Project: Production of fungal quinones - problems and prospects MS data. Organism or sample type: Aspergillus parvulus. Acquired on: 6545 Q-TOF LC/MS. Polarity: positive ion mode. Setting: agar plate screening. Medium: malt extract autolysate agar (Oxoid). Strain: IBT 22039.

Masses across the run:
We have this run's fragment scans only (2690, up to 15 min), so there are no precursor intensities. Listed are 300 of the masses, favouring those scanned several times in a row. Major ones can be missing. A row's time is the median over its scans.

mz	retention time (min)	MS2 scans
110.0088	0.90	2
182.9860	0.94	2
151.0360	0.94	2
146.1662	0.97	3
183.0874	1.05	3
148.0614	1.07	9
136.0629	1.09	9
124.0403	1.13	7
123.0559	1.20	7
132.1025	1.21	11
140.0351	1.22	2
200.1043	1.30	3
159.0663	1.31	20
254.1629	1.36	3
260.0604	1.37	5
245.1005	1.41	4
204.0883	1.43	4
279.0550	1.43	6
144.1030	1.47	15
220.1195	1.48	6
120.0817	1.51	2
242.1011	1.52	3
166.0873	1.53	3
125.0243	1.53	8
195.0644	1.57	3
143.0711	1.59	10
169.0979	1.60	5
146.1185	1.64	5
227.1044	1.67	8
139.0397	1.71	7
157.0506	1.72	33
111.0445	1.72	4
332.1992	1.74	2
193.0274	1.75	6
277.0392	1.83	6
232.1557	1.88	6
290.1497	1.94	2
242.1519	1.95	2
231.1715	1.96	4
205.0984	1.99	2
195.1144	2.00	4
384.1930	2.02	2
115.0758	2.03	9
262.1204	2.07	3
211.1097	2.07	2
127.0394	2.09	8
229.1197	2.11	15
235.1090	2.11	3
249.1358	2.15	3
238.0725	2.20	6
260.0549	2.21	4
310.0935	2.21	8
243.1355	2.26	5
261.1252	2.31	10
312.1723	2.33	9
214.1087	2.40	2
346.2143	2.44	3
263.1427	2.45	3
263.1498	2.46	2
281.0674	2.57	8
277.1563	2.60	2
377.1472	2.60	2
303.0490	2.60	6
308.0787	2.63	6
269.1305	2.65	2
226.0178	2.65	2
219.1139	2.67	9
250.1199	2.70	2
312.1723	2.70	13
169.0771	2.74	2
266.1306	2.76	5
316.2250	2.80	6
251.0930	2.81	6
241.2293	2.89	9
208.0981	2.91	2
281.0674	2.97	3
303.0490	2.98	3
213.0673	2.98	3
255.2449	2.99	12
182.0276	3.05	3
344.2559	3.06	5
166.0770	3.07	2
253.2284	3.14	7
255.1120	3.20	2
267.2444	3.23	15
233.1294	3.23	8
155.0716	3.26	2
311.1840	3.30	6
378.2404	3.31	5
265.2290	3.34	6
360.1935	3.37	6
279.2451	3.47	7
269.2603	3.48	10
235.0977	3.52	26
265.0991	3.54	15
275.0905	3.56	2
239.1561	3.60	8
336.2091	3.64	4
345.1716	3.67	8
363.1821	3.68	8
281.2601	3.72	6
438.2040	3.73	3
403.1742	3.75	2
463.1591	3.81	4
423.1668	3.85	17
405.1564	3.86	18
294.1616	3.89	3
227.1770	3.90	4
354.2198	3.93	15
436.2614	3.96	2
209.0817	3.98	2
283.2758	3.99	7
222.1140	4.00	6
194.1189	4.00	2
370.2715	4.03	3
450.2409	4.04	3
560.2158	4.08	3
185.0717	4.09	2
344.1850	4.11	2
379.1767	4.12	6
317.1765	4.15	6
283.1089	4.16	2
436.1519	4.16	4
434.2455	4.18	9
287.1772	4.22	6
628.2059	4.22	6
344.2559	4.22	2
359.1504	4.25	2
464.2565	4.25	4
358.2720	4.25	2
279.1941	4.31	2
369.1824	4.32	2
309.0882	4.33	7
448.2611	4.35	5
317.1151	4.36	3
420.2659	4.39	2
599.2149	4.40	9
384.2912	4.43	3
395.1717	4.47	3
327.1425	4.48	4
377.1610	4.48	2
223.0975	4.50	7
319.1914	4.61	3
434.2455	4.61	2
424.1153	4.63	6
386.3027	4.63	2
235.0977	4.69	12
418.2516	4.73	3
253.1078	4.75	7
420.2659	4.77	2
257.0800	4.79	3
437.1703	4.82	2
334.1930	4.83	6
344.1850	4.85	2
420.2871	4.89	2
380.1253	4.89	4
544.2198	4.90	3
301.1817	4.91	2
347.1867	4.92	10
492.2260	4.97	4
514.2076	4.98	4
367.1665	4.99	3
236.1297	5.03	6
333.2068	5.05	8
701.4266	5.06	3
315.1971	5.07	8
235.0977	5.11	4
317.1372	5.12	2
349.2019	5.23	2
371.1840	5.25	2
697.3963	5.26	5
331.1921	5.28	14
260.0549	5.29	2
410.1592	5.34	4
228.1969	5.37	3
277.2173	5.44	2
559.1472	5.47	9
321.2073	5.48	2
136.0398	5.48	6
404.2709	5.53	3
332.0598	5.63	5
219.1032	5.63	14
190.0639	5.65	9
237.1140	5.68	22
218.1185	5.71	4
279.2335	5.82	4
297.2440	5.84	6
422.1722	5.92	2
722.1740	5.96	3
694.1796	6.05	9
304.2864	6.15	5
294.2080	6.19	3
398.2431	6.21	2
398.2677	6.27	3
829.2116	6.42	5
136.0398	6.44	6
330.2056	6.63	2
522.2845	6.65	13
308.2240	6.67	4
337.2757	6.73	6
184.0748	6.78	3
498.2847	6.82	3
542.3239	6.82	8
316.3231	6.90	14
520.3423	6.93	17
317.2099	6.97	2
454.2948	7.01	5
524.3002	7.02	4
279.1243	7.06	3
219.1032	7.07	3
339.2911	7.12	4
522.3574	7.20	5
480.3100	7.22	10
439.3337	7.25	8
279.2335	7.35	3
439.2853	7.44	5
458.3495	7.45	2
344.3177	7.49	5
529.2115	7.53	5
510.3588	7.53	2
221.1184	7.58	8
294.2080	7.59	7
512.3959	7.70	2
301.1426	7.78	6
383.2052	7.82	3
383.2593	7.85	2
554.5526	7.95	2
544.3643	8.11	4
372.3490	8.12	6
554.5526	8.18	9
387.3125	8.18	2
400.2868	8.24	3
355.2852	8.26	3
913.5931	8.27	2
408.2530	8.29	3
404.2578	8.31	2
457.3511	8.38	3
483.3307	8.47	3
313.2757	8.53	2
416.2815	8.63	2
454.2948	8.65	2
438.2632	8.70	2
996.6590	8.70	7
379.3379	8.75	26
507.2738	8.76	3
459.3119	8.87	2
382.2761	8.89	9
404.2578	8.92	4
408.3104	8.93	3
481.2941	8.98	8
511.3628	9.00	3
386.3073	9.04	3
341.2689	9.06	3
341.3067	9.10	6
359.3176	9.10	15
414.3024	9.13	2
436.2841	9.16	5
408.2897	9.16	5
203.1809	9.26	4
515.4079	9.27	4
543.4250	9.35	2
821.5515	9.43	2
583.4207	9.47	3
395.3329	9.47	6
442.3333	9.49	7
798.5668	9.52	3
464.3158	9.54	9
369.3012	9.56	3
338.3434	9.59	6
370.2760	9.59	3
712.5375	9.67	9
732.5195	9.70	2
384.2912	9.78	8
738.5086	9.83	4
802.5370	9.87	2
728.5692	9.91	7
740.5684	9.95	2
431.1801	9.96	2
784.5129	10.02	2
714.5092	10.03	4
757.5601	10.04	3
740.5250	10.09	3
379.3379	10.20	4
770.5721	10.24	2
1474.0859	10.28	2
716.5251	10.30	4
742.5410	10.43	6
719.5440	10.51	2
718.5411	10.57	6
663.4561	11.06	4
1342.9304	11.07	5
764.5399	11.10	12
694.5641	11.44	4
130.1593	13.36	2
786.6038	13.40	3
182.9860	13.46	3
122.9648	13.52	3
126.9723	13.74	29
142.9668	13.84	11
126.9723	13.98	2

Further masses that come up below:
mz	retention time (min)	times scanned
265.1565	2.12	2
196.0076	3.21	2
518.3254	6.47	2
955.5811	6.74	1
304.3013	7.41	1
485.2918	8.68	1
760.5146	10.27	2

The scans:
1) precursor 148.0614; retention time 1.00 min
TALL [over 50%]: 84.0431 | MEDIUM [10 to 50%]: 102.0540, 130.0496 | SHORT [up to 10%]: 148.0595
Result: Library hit: glutamic acid; C5H9NO4; [M+H]+; C(=O)(O)C(N)CCC(=O)O.
Peaks:
84.0431: C4H6NO+ (CH2O2 + H2O lost)
102.0540: C4H8NO2+ (CH2O2 lost)
130.0496: C5H8NO3+ (H2O lost)
148.0595: C5H10NO4+ (precursor)

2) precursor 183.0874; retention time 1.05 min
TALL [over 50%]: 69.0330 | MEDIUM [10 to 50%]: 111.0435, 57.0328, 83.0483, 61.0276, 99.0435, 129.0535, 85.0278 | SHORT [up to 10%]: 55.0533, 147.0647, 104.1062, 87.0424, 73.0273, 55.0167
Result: Formula C6H14O6, ion [M+H]+. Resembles Mannitol (OCC(O)C(O)C(O)C(O)CO) but not peak for peak; possibly an isomer. (Organic oxygen compounds / Organooxygen compounds).
Peaks:
55.0167: C3H3O+
55.0533: C4H7+
57.0328: C3H5O+
61.0276: C2H5O2+ (C4H10O4 lost)
69.0330: C4H5O+
73.0273: C3H5O2+
83.0483: C5H7O+
85.0278: C4H5O2+
99.0435: C5H7O2+
111.0435: C6H7O2+
129.0535: C6H9O3+ (3 H2O lost)
147.0647: C6H11O4+ (2 H2O lost)

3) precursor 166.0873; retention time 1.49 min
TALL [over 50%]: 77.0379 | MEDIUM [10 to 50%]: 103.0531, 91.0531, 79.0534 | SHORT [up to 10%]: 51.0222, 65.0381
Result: Level 2: Phenylalanine | C9H11NO2 | [M+H]+ | NC(Cc1ccccc1)C(=O)O.
Peaks:
51.0222: C4H3+ (C5H9NO2 lost)
65.0381: C5H5+ (C4H7NO2 lost)
77.0379: C6H5+ phenyl
79.0534: C6H7+ (C3H5NO2 lost)
91.0531: C7H7+ benzyl/tropylium
103.0531: C8H7+ (CH5NO2 lost)

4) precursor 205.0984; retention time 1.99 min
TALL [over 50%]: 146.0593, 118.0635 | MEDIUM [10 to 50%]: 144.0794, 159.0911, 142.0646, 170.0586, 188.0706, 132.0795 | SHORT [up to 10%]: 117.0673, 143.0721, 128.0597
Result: [M+H]+, C11H12N2O2, [nH]1cc(CC(N)C(=O)O)c2ccccc12, Tryptophan [level 2].
Peaks:
118.0635: C8H8N+ (C3H5NO2 lost)
132.0795: C9H10N+ (C2H3NO2 lost)
142.0646: C10H8N+ (CH5NO2 lost)
144.0794: C10H10N+ (CH3NO2 lost)
146.0593: C9H8NO+ (C2H5NO lost)
159.0911: C10H11N2+ tryptophan immonium
170.0586: C11H8NO+ (H2O + NH3 lost)
188.0706: C11H10NO2+ (NH3 lost)

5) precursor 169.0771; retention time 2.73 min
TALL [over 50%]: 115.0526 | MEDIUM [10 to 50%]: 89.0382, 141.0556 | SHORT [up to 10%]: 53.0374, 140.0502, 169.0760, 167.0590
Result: [M+H]+ of Norharman (C11H8N2); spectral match. c1ccc2c(c1)[nH]c1cnccc12 Stereochemistry is not determined. Compound class: Organoheterocyclic compounds / Indoles and derivatives.
Peaks:
89.0382: C7H5+ (C4H4N2 lost)
115.0526: C9H7+ (C2H2N2 lost)
141.0556: C10H7N+•
169.0760: C11H9N2+ (precursor)

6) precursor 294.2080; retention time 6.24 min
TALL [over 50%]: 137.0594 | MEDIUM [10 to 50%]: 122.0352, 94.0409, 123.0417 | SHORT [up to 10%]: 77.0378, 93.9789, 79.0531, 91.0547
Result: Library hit: Nonivamide; C17H27NO3; [M+H]+; CCCCCCCCC(=O)NCc1ccc(O)c(OC)c1. Alternative with the same formula: Nordihydrocapsaicin (COc1cc(CNC(=O)CCCCCC(C)C)ccc1O). Belongs to Phenols.
Peaks:
77.0378: C6H5+
79.0531: C6H7+
94.0409: C6H6O+•
122.0352: C7H6O2+•
137.0594: C8H9O2+ (C9H19NO lost)

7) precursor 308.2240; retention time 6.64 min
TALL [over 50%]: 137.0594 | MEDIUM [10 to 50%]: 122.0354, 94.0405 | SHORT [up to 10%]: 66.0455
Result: Putatively Dihydrocapsaicin (C18H29NO3, [M+H]+): COc1cc(CNC(=O)CCCCCCC(C)C)ccc1O Alternative with the same formula: n-vanillyldecanamide (CCCCCCCCCC(=O)NCc1ccc(O)c(OC)c1). (Phenols).
Peaks:
94.0405: C6H6O+•
122.0354: C7H6O2+•
137.0594: C8H9O2+ (C10H21NO lost)

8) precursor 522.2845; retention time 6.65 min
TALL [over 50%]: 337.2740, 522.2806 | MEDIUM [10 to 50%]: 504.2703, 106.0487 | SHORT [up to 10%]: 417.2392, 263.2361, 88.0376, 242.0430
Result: Likely the lipid LPS 18:2 (C24H44NO9P, [M+H]+).
Peaks:
106.0487: C3H8NO3+
242.0430: C13H8NO4+
263.2361: C18H31O+
417.2392: C21H38O6P+ (C3H7NO3 lost)
504.2703: C24H43NO8P+ (H2O lost)
522.2806: C24H45NO9P+ (precursor)

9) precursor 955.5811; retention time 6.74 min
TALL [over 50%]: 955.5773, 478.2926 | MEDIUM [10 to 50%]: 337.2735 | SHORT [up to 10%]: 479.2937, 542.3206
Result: A weak lead: LPE 18:2, C23H44NO7P, [2M+H]+. Another ion of the same compound would help confirm this.
Peaks:
542.3206: C28H49NO7P+
955.5773: C46H89N2O14P2+ (precursor)

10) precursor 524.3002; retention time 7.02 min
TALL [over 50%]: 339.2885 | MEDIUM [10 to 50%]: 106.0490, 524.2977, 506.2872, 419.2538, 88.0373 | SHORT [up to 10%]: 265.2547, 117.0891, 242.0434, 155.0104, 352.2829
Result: C24H46NO9P, seen as [M+H]+: LPS 18:1.
Peaks:
106.0490: C3H8NO3+
155.0104: C3H8O5P+
339.2885: C21H39O3+ (C3H8NO6P lost)
352.2829: C21H38NO3+ (C3H9O6P lost)
419.2538: C21H40O6P+ (C3H7NO3 lost)
506.2872: C24H45NO8P+ (H2O lost)
524.2977: C24H47NO9P+ (precursor)

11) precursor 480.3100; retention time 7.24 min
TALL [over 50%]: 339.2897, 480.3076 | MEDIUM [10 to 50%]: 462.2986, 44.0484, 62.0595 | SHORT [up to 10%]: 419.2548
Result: LPE 18:1, C23H46NO7P, [M+H]+; lysophosphatidylethanolamine by its class-specific fragments.
Peaks:
44.0484: C2H6N+
62.0595: C2H8NO+
419.2548: C21H40O6P+ (C2H7NO lost)
480.3076: C23H47NO7P+ (precursor)

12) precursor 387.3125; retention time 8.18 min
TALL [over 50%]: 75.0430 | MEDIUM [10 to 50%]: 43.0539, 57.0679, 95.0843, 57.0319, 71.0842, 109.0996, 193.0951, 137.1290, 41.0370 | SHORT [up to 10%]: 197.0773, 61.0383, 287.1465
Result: A weak lead: MG 19:1;O, C22H42O5, [M+H]+. A better scan would help confirm this.
Peaks:
43.0539: C3H7+
71.0842: C5H11+
75.0430: C3H7O2+
95.0843: C7H11+
109.0996: C8H13+

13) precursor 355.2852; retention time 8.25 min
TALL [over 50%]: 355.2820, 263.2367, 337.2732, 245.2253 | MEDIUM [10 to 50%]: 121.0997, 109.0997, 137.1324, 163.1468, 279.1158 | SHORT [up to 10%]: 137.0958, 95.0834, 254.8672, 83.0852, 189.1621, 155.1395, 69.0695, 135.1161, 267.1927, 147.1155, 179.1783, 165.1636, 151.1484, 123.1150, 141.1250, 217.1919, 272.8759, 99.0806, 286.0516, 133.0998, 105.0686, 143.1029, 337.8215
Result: [M+H]+ of C21H38O4. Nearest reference: MG 18:2; the fit is partial. Class: monoacylglycerol.
Peaks:
83.0852: C6H11+
99.0806: C6H11O+
105.0686: C8H9+
109.0997: C8H13+
121.0997: C9H13+
123.1150: C9H15+
133.0998: C10H13+
135.1161: C10H15+
137.1324: C10H17+
147.1155: C11H15+
163.1468: C12H19+ (C9H20O4 lost)
165.1636: C12H21+ (C9H18O4 lost)
179.1783: C13H23+ (C8H16O4 lost)
189.1621: C14H21+
245.2253: C18H29+
263.2367: C18H31O+ (C3H8O3 lost)
337.2732: C21H37O3+ (H2O lost)
355.2820: C21H39O4+ (precursor)

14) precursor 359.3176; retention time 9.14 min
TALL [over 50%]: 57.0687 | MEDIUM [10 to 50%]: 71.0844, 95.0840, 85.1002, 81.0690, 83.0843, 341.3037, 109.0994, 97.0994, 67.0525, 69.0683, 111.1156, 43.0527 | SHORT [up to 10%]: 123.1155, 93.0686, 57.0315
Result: MG 18:0, C21H42O4, [M+H]+ (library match). (monoacylglycerol).
Peaks:
57.0687: C4H9+
71.0844: C5H11+
81.0690: C6H9+
83.0843: C6H11+
85.1002: C6H13+
93.0686: C7H9+
95.0840: C7H11+
109.0994: C8H13+
111.1156: C8H15+
123.1155: C9H15+
341.3037: C21H41O3+ (H2O lost)

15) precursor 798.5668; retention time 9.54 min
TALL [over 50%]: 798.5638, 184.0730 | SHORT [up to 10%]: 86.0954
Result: Lipid PC 36:4;O (C44H80NO9P, [M+H]+); chains and positions are not fixed.
Peaks:
86.0954: C5H12N+
184.0730: C5H15NO4P+
798.5638: C44H81NO9P+ (precursor)

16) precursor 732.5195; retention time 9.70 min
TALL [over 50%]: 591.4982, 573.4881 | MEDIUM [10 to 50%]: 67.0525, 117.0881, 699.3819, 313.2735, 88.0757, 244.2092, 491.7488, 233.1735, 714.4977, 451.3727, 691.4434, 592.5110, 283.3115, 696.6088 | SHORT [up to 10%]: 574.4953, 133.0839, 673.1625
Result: A weak lead: PE 34:2;O, C39H74NO9P, [M+H]+.
Peaks:
88.0757: C4H10NO+
233.1735: C12H25O4+
313.2735: C19H37O3+
451.3727: C28H51O4+
574.4953: C33H69NO4P+ (C6H6O5 lost)
591.4982: C37H67O5+ (C2H8NO4P lost)
714.4977: C39H73NO8P+ (H2O lost)

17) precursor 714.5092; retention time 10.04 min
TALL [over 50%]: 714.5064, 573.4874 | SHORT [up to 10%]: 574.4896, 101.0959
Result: Fragments are those of a phosphatidylethanolamine. Mass fits PE 34:3, C39H72NO8P, as [M+H]+. Sum composition; the individual chains are not resolved.
Peaks:
101.0959: C6H13O+
573.4874: C37H65O4+ (C2H8NO4P lost)
714.5064: C39H73NO8P+ (precursor)

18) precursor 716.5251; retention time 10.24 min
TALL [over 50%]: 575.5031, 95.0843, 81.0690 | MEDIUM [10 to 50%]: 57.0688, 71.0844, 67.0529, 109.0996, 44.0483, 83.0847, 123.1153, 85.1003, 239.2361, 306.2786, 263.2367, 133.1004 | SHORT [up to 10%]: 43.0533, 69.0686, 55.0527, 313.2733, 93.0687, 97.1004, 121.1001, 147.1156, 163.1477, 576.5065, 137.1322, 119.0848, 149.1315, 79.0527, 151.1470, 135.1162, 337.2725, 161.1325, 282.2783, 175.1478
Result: phosphatidylethanolamine; PE 34:2; C39H74NO8P; [M+H]+.
Peaks:
43.0533: C3H7+
44.0483: C2H6N+
57.0688: C4H9+
67.0529: C5H7+
69.0686: C5H9+
71.0844: C5H11+
79.0527: C6H7+
81.0690: C6H9+
83.0847: C6H11+
85.1003: C6H13+
93.0687: C7H9+
95.0843: C7H11+
97.1004: C7H13+
109.0996: C8H13+
119.0848: C9H11+
121.1001: C9H13+
123.1153: C9H15+
133.1004: C10H13+
135.1162: C10H15+
137.1322: C10H17+
147.1156: C11H15+
149.1315: C11H17+
151.1470: C11H19+
161.1325: C12H17+
163.1477: C12H19+
175.1478: C13H19+
239.2361: C16H31O+
263.2367: C18H31O+
282.2783: C18H36NO+
306.2786: C20H36NO+
313.2733: C19H37O3+
337.2725: C21H37O3+
575.5031: C37H67O4+ (C2H8NO4P lost)

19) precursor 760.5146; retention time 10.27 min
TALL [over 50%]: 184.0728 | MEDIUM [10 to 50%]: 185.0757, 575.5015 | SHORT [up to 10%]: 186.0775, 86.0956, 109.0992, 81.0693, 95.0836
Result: Lipid PS 34:2 (C40H74NO10P, [M+H]+); chains and positions are not fixed.
Peaks:
81.0693: C6H9+
86.0956: C5H12N+
184.0728: C5H15NO4P+
575.5015: C37H67O4+ (C3H8NO6P lost)

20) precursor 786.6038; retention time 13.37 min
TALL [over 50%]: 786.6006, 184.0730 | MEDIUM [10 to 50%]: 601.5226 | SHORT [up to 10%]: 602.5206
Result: [M+H]+ of PC 36:2, C44H84NO8P (rule-based lipid annotation). Only the total of carbons and double bonds is known.
Peaks:
184.0730: C5H15NO4P+
602.5206: C35H73NO4P+ (C9H12O4 lost)
786.6006: C44H85NO8P+ (precursor)

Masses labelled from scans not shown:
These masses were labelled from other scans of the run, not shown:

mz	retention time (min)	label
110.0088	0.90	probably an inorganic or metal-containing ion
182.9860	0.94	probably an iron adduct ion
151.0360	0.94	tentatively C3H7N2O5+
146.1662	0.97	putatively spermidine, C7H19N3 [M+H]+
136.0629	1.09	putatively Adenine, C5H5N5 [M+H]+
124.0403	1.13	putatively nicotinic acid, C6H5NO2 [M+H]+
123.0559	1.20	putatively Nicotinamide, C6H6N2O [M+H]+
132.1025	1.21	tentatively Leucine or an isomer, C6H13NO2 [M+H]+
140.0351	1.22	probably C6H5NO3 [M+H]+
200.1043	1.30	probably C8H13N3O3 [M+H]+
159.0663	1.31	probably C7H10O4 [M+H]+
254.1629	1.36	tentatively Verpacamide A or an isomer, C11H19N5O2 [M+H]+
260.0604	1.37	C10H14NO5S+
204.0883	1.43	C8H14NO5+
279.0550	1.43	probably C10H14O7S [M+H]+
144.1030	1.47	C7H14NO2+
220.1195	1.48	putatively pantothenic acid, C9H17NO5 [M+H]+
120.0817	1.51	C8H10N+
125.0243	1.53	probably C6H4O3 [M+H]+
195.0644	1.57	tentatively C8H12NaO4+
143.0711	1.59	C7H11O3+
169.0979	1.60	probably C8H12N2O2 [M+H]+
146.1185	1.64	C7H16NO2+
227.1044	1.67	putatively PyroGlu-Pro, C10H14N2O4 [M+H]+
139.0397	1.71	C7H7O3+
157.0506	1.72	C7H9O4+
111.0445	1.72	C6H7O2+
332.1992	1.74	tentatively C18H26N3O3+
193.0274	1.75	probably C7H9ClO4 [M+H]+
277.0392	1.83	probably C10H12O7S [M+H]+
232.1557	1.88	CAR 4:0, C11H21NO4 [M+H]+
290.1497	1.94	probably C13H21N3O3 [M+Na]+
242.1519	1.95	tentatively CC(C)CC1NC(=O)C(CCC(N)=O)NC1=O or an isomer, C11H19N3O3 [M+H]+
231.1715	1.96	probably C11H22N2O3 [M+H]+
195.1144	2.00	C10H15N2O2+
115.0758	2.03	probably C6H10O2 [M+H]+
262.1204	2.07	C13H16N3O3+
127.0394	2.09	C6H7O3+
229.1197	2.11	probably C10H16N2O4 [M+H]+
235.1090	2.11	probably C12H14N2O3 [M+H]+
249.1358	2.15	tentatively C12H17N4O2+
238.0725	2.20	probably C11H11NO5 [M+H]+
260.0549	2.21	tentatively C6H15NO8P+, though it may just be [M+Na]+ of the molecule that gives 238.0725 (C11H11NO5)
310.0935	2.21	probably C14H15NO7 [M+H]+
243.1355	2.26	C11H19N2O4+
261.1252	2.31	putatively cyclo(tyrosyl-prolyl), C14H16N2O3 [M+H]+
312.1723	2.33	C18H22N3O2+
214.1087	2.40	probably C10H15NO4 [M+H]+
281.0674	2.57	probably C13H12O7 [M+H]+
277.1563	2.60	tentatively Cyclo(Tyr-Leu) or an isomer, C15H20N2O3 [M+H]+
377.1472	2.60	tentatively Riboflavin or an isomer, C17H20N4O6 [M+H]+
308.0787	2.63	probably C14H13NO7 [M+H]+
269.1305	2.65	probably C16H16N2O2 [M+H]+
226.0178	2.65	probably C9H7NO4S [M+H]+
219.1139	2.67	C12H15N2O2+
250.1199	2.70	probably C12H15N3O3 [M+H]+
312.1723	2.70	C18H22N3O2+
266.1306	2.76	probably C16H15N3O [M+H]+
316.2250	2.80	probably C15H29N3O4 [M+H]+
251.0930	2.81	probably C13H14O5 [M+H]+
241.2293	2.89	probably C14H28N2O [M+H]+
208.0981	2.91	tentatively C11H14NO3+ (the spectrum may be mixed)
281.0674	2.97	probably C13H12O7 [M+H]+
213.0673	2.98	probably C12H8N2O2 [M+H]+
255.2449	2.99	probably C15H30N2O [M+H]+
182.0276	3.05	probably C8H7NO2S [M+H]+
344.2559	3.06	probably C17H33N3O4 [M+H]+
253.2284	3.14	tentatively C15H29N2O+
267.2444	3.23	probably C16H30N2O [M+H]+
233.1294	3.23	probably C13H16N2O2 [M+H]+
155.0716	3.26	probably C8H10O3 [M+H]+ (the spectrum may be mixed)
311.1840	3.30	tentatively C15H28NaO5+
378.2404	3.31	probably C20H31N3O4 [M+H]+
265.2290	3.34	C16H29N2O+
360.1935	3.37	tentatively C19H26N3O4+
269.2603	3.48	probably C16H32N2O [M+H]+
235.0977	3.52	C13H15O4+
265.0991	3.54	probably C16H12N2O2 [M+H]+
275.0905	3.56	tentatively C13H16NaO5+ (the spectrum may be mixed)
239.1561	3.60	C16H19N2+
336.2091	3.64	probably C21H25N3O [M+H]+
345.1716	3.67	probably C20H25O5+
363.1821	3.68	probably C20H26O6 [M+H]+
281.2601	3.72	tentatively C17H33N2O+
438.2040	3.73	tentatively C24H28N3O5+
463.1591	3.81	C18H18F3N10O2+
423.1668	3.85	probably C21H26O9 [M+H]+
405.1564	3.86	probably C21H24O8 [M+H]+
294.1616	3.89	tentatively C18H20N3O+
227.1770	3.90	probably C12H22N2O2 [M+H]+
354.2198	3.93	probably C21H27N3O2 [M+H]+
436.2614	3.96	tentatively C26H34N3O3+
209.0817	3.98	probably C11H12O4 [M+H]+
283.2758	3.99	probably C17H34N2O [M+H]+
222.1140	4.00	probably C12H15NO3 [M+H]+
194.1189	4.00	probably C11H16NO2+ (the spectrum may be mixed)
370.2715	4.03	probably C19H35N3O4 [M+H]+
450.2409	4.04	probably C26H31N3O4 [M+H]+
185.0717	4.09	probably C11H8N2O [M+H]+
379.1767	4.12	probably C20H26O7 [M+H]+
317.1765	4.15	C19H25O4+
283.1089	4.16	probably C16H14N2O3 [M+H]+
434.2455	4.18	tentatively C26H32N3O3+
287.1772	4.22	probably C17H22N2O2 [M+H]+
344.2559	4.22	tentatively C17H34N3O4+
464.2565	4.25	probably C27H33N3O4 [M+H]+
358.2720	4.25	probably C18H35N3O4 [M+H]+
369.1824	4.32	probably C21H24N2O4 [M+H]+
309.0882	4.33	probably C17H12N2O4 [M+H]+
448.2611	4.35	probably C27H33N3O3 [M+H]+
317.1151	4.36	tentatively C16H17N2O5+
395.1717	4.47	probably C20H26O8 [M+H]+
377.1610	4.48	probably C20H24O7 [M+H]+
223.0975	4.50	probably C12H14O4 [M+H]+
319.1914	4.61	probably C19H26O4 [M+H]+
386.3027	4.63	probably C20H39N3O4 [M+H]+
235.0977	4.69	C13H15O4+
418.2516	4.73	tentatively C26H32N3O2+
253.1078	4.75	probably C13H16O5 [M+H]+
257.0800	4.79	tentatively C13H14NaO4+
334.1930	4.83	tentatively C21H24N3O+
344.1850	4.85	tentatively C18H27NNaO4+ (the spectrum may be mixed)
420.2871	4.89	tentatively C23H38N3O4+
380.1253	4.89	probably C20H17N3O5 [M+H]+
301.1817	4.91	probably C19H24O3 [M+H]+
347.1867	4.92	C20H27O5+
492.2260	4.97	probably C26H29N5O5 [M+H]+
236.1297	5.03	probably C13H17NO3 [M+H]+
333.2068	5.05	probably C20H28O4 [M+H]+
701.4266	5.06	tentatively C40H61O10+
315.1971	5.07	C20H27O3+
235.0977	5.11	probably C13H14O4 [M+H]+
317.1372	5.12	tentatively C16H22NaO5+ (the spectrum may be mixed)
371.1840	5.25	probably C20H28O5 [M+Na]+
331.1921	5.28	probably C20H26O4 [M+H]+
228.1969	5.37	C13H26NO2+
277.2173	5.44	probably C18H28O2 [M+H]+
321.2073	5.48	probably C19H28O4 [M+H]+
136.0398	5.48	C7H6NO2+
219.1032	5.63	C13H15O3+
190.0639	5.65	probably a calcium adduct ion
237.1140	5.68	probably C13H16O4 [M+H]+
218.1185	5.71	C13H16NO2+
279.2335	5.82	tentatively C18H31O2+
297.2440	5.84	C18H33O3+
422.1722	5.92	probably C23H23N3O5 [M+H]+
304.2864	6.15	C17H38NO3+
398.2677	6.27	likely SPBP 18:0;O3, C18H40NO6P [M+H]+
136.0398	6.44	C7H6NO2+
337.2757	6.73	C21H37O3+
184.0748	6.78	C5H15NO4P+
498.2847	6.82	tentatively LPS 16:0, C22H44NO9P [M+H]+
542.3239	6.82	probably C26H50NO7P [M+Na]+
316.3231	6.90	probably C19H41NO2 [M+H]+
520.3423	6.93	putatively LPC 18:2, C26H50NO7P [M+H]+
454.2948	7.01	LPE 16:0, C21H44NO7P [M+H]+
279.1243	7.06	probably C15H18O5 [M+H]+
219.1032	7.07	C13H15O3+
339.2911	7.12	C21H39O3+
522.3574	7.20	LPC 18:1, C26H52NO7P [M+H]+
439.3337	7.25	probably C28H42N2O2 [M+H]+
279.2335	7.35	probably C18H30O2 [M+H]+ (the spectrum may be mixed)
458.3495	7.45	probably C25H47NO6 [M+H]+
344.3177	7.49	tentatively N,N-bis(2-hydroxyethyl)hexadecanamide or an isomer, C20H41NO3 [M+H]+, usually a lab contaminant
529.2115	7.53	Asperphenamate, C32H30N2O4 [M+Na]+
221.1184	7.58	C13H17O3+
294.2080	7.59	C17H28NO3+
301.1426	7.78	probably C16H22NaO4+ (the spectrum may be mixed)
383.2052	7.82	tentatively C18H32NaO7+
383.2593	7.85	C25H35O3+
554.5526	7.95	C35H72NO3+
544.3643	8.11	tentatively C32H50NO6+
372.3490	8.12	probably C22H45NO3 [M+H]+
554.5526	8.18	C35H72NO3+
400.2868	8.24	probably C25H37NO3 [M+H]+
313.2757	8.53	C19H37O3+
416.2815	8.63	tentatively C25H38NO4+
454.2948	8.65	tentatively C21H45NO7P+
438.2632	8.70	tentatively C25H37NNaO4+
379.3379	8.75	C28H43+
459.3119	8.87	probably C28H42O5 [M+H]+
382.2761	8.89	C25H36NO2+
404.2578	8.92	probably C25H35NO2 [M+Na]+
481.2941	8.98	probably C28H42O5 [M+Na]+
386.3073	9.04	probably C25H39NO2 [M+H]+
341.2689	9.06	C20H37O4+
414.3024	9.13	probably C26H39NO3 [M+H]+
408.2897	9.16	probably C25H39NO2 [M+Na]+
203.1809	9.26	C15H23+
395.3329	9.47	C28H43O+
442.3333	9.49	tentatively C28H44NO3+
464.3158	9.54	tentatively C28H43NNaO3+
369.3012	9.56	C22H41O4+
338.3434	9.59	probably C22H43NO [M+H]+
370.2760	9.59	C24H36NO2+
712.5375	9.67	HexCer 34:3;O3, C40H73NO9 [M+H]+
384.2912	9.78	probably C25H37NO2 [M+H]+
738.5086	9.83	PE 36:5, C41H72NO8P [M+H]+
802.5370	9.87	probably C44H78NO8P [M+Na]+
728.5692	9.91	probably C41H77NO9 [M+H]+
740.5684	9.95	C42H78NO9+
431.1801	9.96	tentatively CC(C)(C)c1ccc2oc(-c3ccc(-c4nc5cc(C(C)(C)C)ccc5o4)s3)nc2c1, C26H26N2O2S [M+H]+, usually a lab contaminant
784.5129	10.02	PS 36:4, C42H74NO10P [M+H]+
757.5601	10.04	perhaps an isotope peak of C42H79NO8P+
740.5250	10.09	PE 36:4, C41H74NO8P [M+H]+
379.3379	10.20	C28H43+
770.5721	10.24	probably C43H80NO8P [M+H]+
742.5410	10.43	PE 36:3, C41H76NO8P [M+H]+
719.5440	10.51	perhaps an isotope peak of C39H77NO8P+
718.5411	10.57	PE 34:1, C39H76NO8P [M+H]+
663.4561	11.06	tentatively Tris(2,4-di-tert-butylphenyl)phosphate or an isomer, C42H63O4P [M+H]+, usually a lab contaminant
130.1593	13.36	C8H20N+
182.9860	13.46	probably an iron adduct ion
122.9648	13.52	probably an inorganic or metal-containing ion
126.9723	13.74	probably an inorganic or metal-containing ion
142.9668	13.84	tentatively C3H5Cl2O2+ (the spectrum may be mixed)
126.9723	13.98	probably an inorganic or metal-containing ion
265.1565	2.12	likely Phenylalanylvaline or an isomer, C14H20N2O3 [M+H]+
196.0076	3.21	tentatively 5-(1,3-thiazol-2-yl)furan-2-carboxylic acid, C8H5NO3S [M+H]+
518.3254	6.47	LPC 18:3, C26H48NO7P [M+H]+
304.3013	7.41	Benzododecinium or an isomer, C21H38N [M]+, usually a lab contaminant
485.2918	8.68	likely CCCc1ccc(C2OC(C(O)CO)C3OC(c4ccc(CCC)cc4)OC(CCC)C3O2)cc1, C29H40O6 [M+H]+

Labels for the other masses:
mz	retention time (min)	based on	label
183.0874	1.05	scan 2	tentatively Mannitol or an isomer, C6H14O6 [M+H]+
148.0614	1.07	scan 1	putatively glutamic acid, C5H9NO4 [M+H]+
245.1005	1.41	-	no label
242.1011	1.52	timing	probably [M+Na]+ of the molecule that gives 220.1195 (putatively pantothenic acid)
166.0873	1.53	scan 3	putatively Phenylalanine, C9H11NO2 [M+H]+
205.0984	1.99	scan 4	putatively Tryptophan, C11H12N2O2 [M+H]+
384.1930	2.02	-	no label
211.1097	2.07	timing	probably [M+H-H2O]+ of the molecule that gives 229.1197 (C10H16N2O4)
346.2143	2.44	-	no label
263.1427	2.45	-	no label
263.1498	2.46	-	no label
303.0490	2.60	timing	probably [M+Na]+ of the molecule that gives 281.0674 (C13H12O7)
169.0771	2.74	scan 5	putatively Norharman, C11H8N2 [M+H]+
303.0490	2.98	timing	probably [M+Na]+ of the molecule that gives 281.0674 (C13H12O7)
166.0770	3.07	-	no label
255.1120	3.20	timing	probably [M+Na]+ of the molecule that gives 233.1294 (C13H16N2O2)
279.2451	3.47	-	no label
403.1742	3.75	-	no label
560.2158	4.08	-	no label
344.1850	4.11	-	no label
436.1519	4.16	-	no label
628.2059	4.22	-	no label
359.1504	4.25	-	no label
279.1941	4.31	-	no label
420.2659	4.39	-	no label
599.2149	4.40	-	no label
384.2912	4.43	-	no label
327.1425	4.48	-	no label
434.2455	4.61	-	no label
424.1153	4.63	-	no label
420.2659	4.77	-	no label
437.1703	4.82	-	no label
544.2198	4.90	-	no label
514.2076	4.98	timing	probably [M+Na]+ of the molecule that gives 492.2260 (C26H29N5O5)
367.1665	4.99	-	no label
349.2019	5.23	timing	probably [M+H]+ of the molecule that gives 371.1840 (C20H28O5)
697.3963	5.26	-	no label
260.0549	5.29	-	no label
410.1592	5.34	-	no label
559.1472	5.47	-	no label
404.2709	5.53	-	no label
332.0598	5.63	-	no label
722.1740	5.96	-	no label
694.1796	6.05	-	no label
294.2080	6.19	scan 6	putatively Nonivamide or an isomer, C17H27NO3 [M+H]+
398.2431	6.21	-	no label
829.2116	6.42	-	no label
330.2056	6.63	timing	probably [M+Na]+ of the molecule that gives 308.2240 (putatively Dihydrocapsaicin or an isomer)
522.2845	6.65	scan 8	likely LPS 18:2, C24H44NO9P [M+H]+
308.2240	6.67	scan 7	putatively Dihydrocapsaicin or an isomer, C18H29NO3 [M+H]+
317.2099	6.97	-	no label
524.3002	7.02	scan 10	putatively LPS 18:1, C24H46NO9P [M+H]+
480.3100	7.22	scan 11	LPE 18:1, C23H46NO7P [M+H]+
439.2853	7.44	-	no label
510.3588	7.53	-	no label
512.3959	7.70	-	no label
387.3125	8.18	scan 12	tentatively MG 19:1;O, C22H42O5 [M+H]+
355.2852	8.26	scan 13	tentatively MG 18:2 or an isomer, C21H38O4 [M+H]+
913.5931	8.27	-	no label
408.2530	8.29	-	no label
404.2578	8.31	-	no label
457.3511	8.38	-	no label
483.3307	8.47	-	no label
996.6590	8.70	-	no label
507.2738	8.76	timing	probably [M+Na]+ of the molecule that gives 485.2918 (C29H40O6)
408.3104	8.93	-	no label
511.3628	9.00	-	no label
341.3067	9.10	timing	probably [M+H-H2O]+ of the molecule that gives 359.3176 (putatively MG 18:0)
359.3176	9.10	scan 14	putatively MG 18:0, C21H42O4 [M+H]+
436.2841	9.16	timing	probably [M+Na]+ of the molecule that gives 414.3024 (C26H39NO3)
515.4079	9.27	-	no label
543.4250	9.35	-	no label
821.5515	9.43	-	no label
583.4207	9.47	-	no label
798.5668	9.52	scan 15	PC 36:4;O, C44H80NO9P [M+H]+
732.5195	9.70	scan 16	tentatively PE 34:2;O, C39H74NO9P [M+H]+
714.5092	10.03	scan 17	PE 34:3, C39H72NO8P [M+H]+
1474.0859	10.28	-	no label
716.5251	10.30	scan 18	PE 34:2, C39H74NO8P [M+H]+
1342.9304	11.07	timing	probably [2M+NH4]+ of the molecule that gives 663.4561 (tentatively Tris(2,4-di-tert-butylphenyl)phosphate or an isomer), usually a lab contaminant
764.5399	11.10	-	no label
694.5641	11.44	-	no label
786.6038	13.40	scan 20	PC 36:2, C44H84NO8P [M+H]+
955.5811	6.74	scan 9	tentatively LPE 18:2, C23H44NO7P [2M+H]+
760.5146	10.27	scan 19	PS 34:2, C40H74NO10P [M+H]+

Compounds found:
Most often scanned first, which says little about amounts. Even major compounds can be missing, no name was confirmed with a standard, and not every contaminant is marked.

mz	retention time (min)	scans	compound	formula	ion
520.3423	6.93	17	putatively LPC 18:2	C26H50NO7P	[M+H]+
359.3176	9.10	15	putatively MG 18:0	C21H42O4	[M+H]+
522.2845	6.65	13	likely LPS 18:2	C24H44NO9P	[M+H]+
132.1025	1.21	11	tentatively Leucine or an isomer	C6H13NO2	[M+H]+
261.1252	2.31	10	putatively cyclo(tyrosyl-prolyl)	C14H16N2O3	[M+H]+
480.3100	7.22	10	LPE 18:1	C23H46NO7P	[M+H]+
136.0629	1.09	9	putatively Adenine	C5H5N5	[M+H]+
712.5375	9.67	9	HexCer 34:3;O3	C40H73NO9	[M+H]+
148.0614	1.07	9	putatively glutamic acid	C5H9NO4	[M+H]+
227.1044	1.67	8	putatively PyroGlu-Pro	C10H14N2O4	[M+H]+
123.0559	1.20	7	putatively Nicotinamide	C6H6N2O	[M+H]+
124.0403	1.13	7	putatively nicotinic acid	C6H5NO2	[M+H]+
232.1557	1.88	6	CAR 4:0	C11H21NO4	[M+H]+
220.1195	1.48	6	putatively pantothenic acid	C9H17NO5	[M+H]+
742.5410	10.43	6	PE 36:3	C41H76NO8P	[M+H]+
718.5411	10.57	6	PE 34:1	C39H76NO8P	[M+H]+
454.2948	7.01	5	LPE 16:0	C21H44NO7P	[M+H]+
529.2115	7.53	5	Asperphenamate	C32H30N2O4	[M+Na]+
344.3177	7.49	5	tentatively N,N-bis(2-hydroxyethyl)hexadecanamide or an isomer, usually a lab contaminant	C20H41NO3	[M+H]+
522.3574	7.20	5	LPC 18:1	C26H52NO7P	[M+H]+
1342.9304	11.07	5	tentatively Tris(2,4-di-tert-butylphenyl)phosphate or an isomer, usually a lab contaminant	C42H63O4P	probably [2M+NH4]+
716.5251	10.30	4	PE 34:2	C39H74NO8P	[M+H]+
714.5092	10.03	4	PE 34:3	C39H72NO8P	[M+H]+
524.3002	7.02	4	putatively LPS 18:1	C24H46NO9P	[M+H]+
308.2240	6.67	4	putatively Dihydrocapsaicin or an isomer	C18H29NO3	[M+H]+
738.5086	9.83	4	PE 36:5	C41H72NO8P	[M+H]+
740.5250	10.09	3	PE 36:4	C41H74NO8P	[M+H]+
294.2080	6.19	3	putatively Nonivamide or an isomer	C17H27NO3	[M+H]+
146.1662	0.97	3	putatively spermidine	C7H19N3	[M+H]+
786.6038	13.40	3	PC 36:2	C44H84NO8P	[M+H]+
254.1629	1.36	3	tentatively Verpacamide A or an isomer	C11H19N5O2	[M+H]+
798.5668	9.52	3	PC 36:4;O	C44H80NO9P	[M+H]+
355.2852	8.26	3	tentatively MG 18:2 or an isomer	C21H38O4	[M+H]+
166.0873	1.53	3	putatively Phenylalanine	C9H11NO2	[M+H]+
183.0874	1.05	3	tentatively Mannitol or an isomer	C6H14O6	[M+H]+
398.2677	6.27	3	likely SPBP 18:0;O3	C18H40NO6P	[M+H]+
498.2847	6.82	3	tentatively LPS 16:0	C22H44NO9P	[M+H]+
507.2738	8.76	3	likely CCCc1ccc(C2OC(C(O)CO)C3OC(c4ccc(CCC)cc4)OC(CCC)C3O2)cc1	C29H40O6	probably [M+Na]+
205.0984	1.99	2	putatively Tryptophan	C11H12N2O2	[M+H]+
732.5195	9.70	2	tentatively PE 34:2;O	C39H74NO9P	[M+H]+
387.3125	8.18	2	tentatively MG 19:1;O	C22H42O5	[M+H]+
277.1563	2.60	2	tentatively Cyclo(Tyr-Leu) or an isomer	C15H20N2O3	[M+H]+
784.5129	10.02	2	PS 36:4	C42H74NO10P	[M+H]+
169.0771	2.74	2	putatively Norharman	C11H8N2	[M+H]+
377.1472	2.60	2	tentatively Riboflavin or an isomer	C17H20N4O6	[M+H]+
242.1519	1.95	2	tentatively CC(C)CC1NC(=O)C(CCC(N)=O)NC1=O or an isomer	C11H19N3O3	[M+H]+
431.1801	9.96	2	tentatively CC(C)(C)c1ccc2oc(-c3ccc(-c4nc5cc(C(C)(C)C)ccc5o4)s3)nc2c1, usually a lab contaminant	C26H26N2O2S	[M+H]+
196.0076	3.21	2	tentatively 5-(1,3-thiazol-2-yl)furan-2-carboxylic acid	C8H5NO3S	[M+H]+
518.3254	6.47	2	LPC 18:3	C26H48NO7P	[M+H]+
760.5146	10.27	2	PS 34:2	C40H74NO10P	[M+H]+
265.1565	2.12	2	likely Phenylalanylvaline or an isomer	C14H20N2O3	[M+H]+
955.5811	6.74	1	tentatively LPE 18:2	C23H44NO7P	[2M+H]+
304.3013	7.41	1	Benzododecinium or an isomer, usually a lab contaminant	C21H38N	[M]+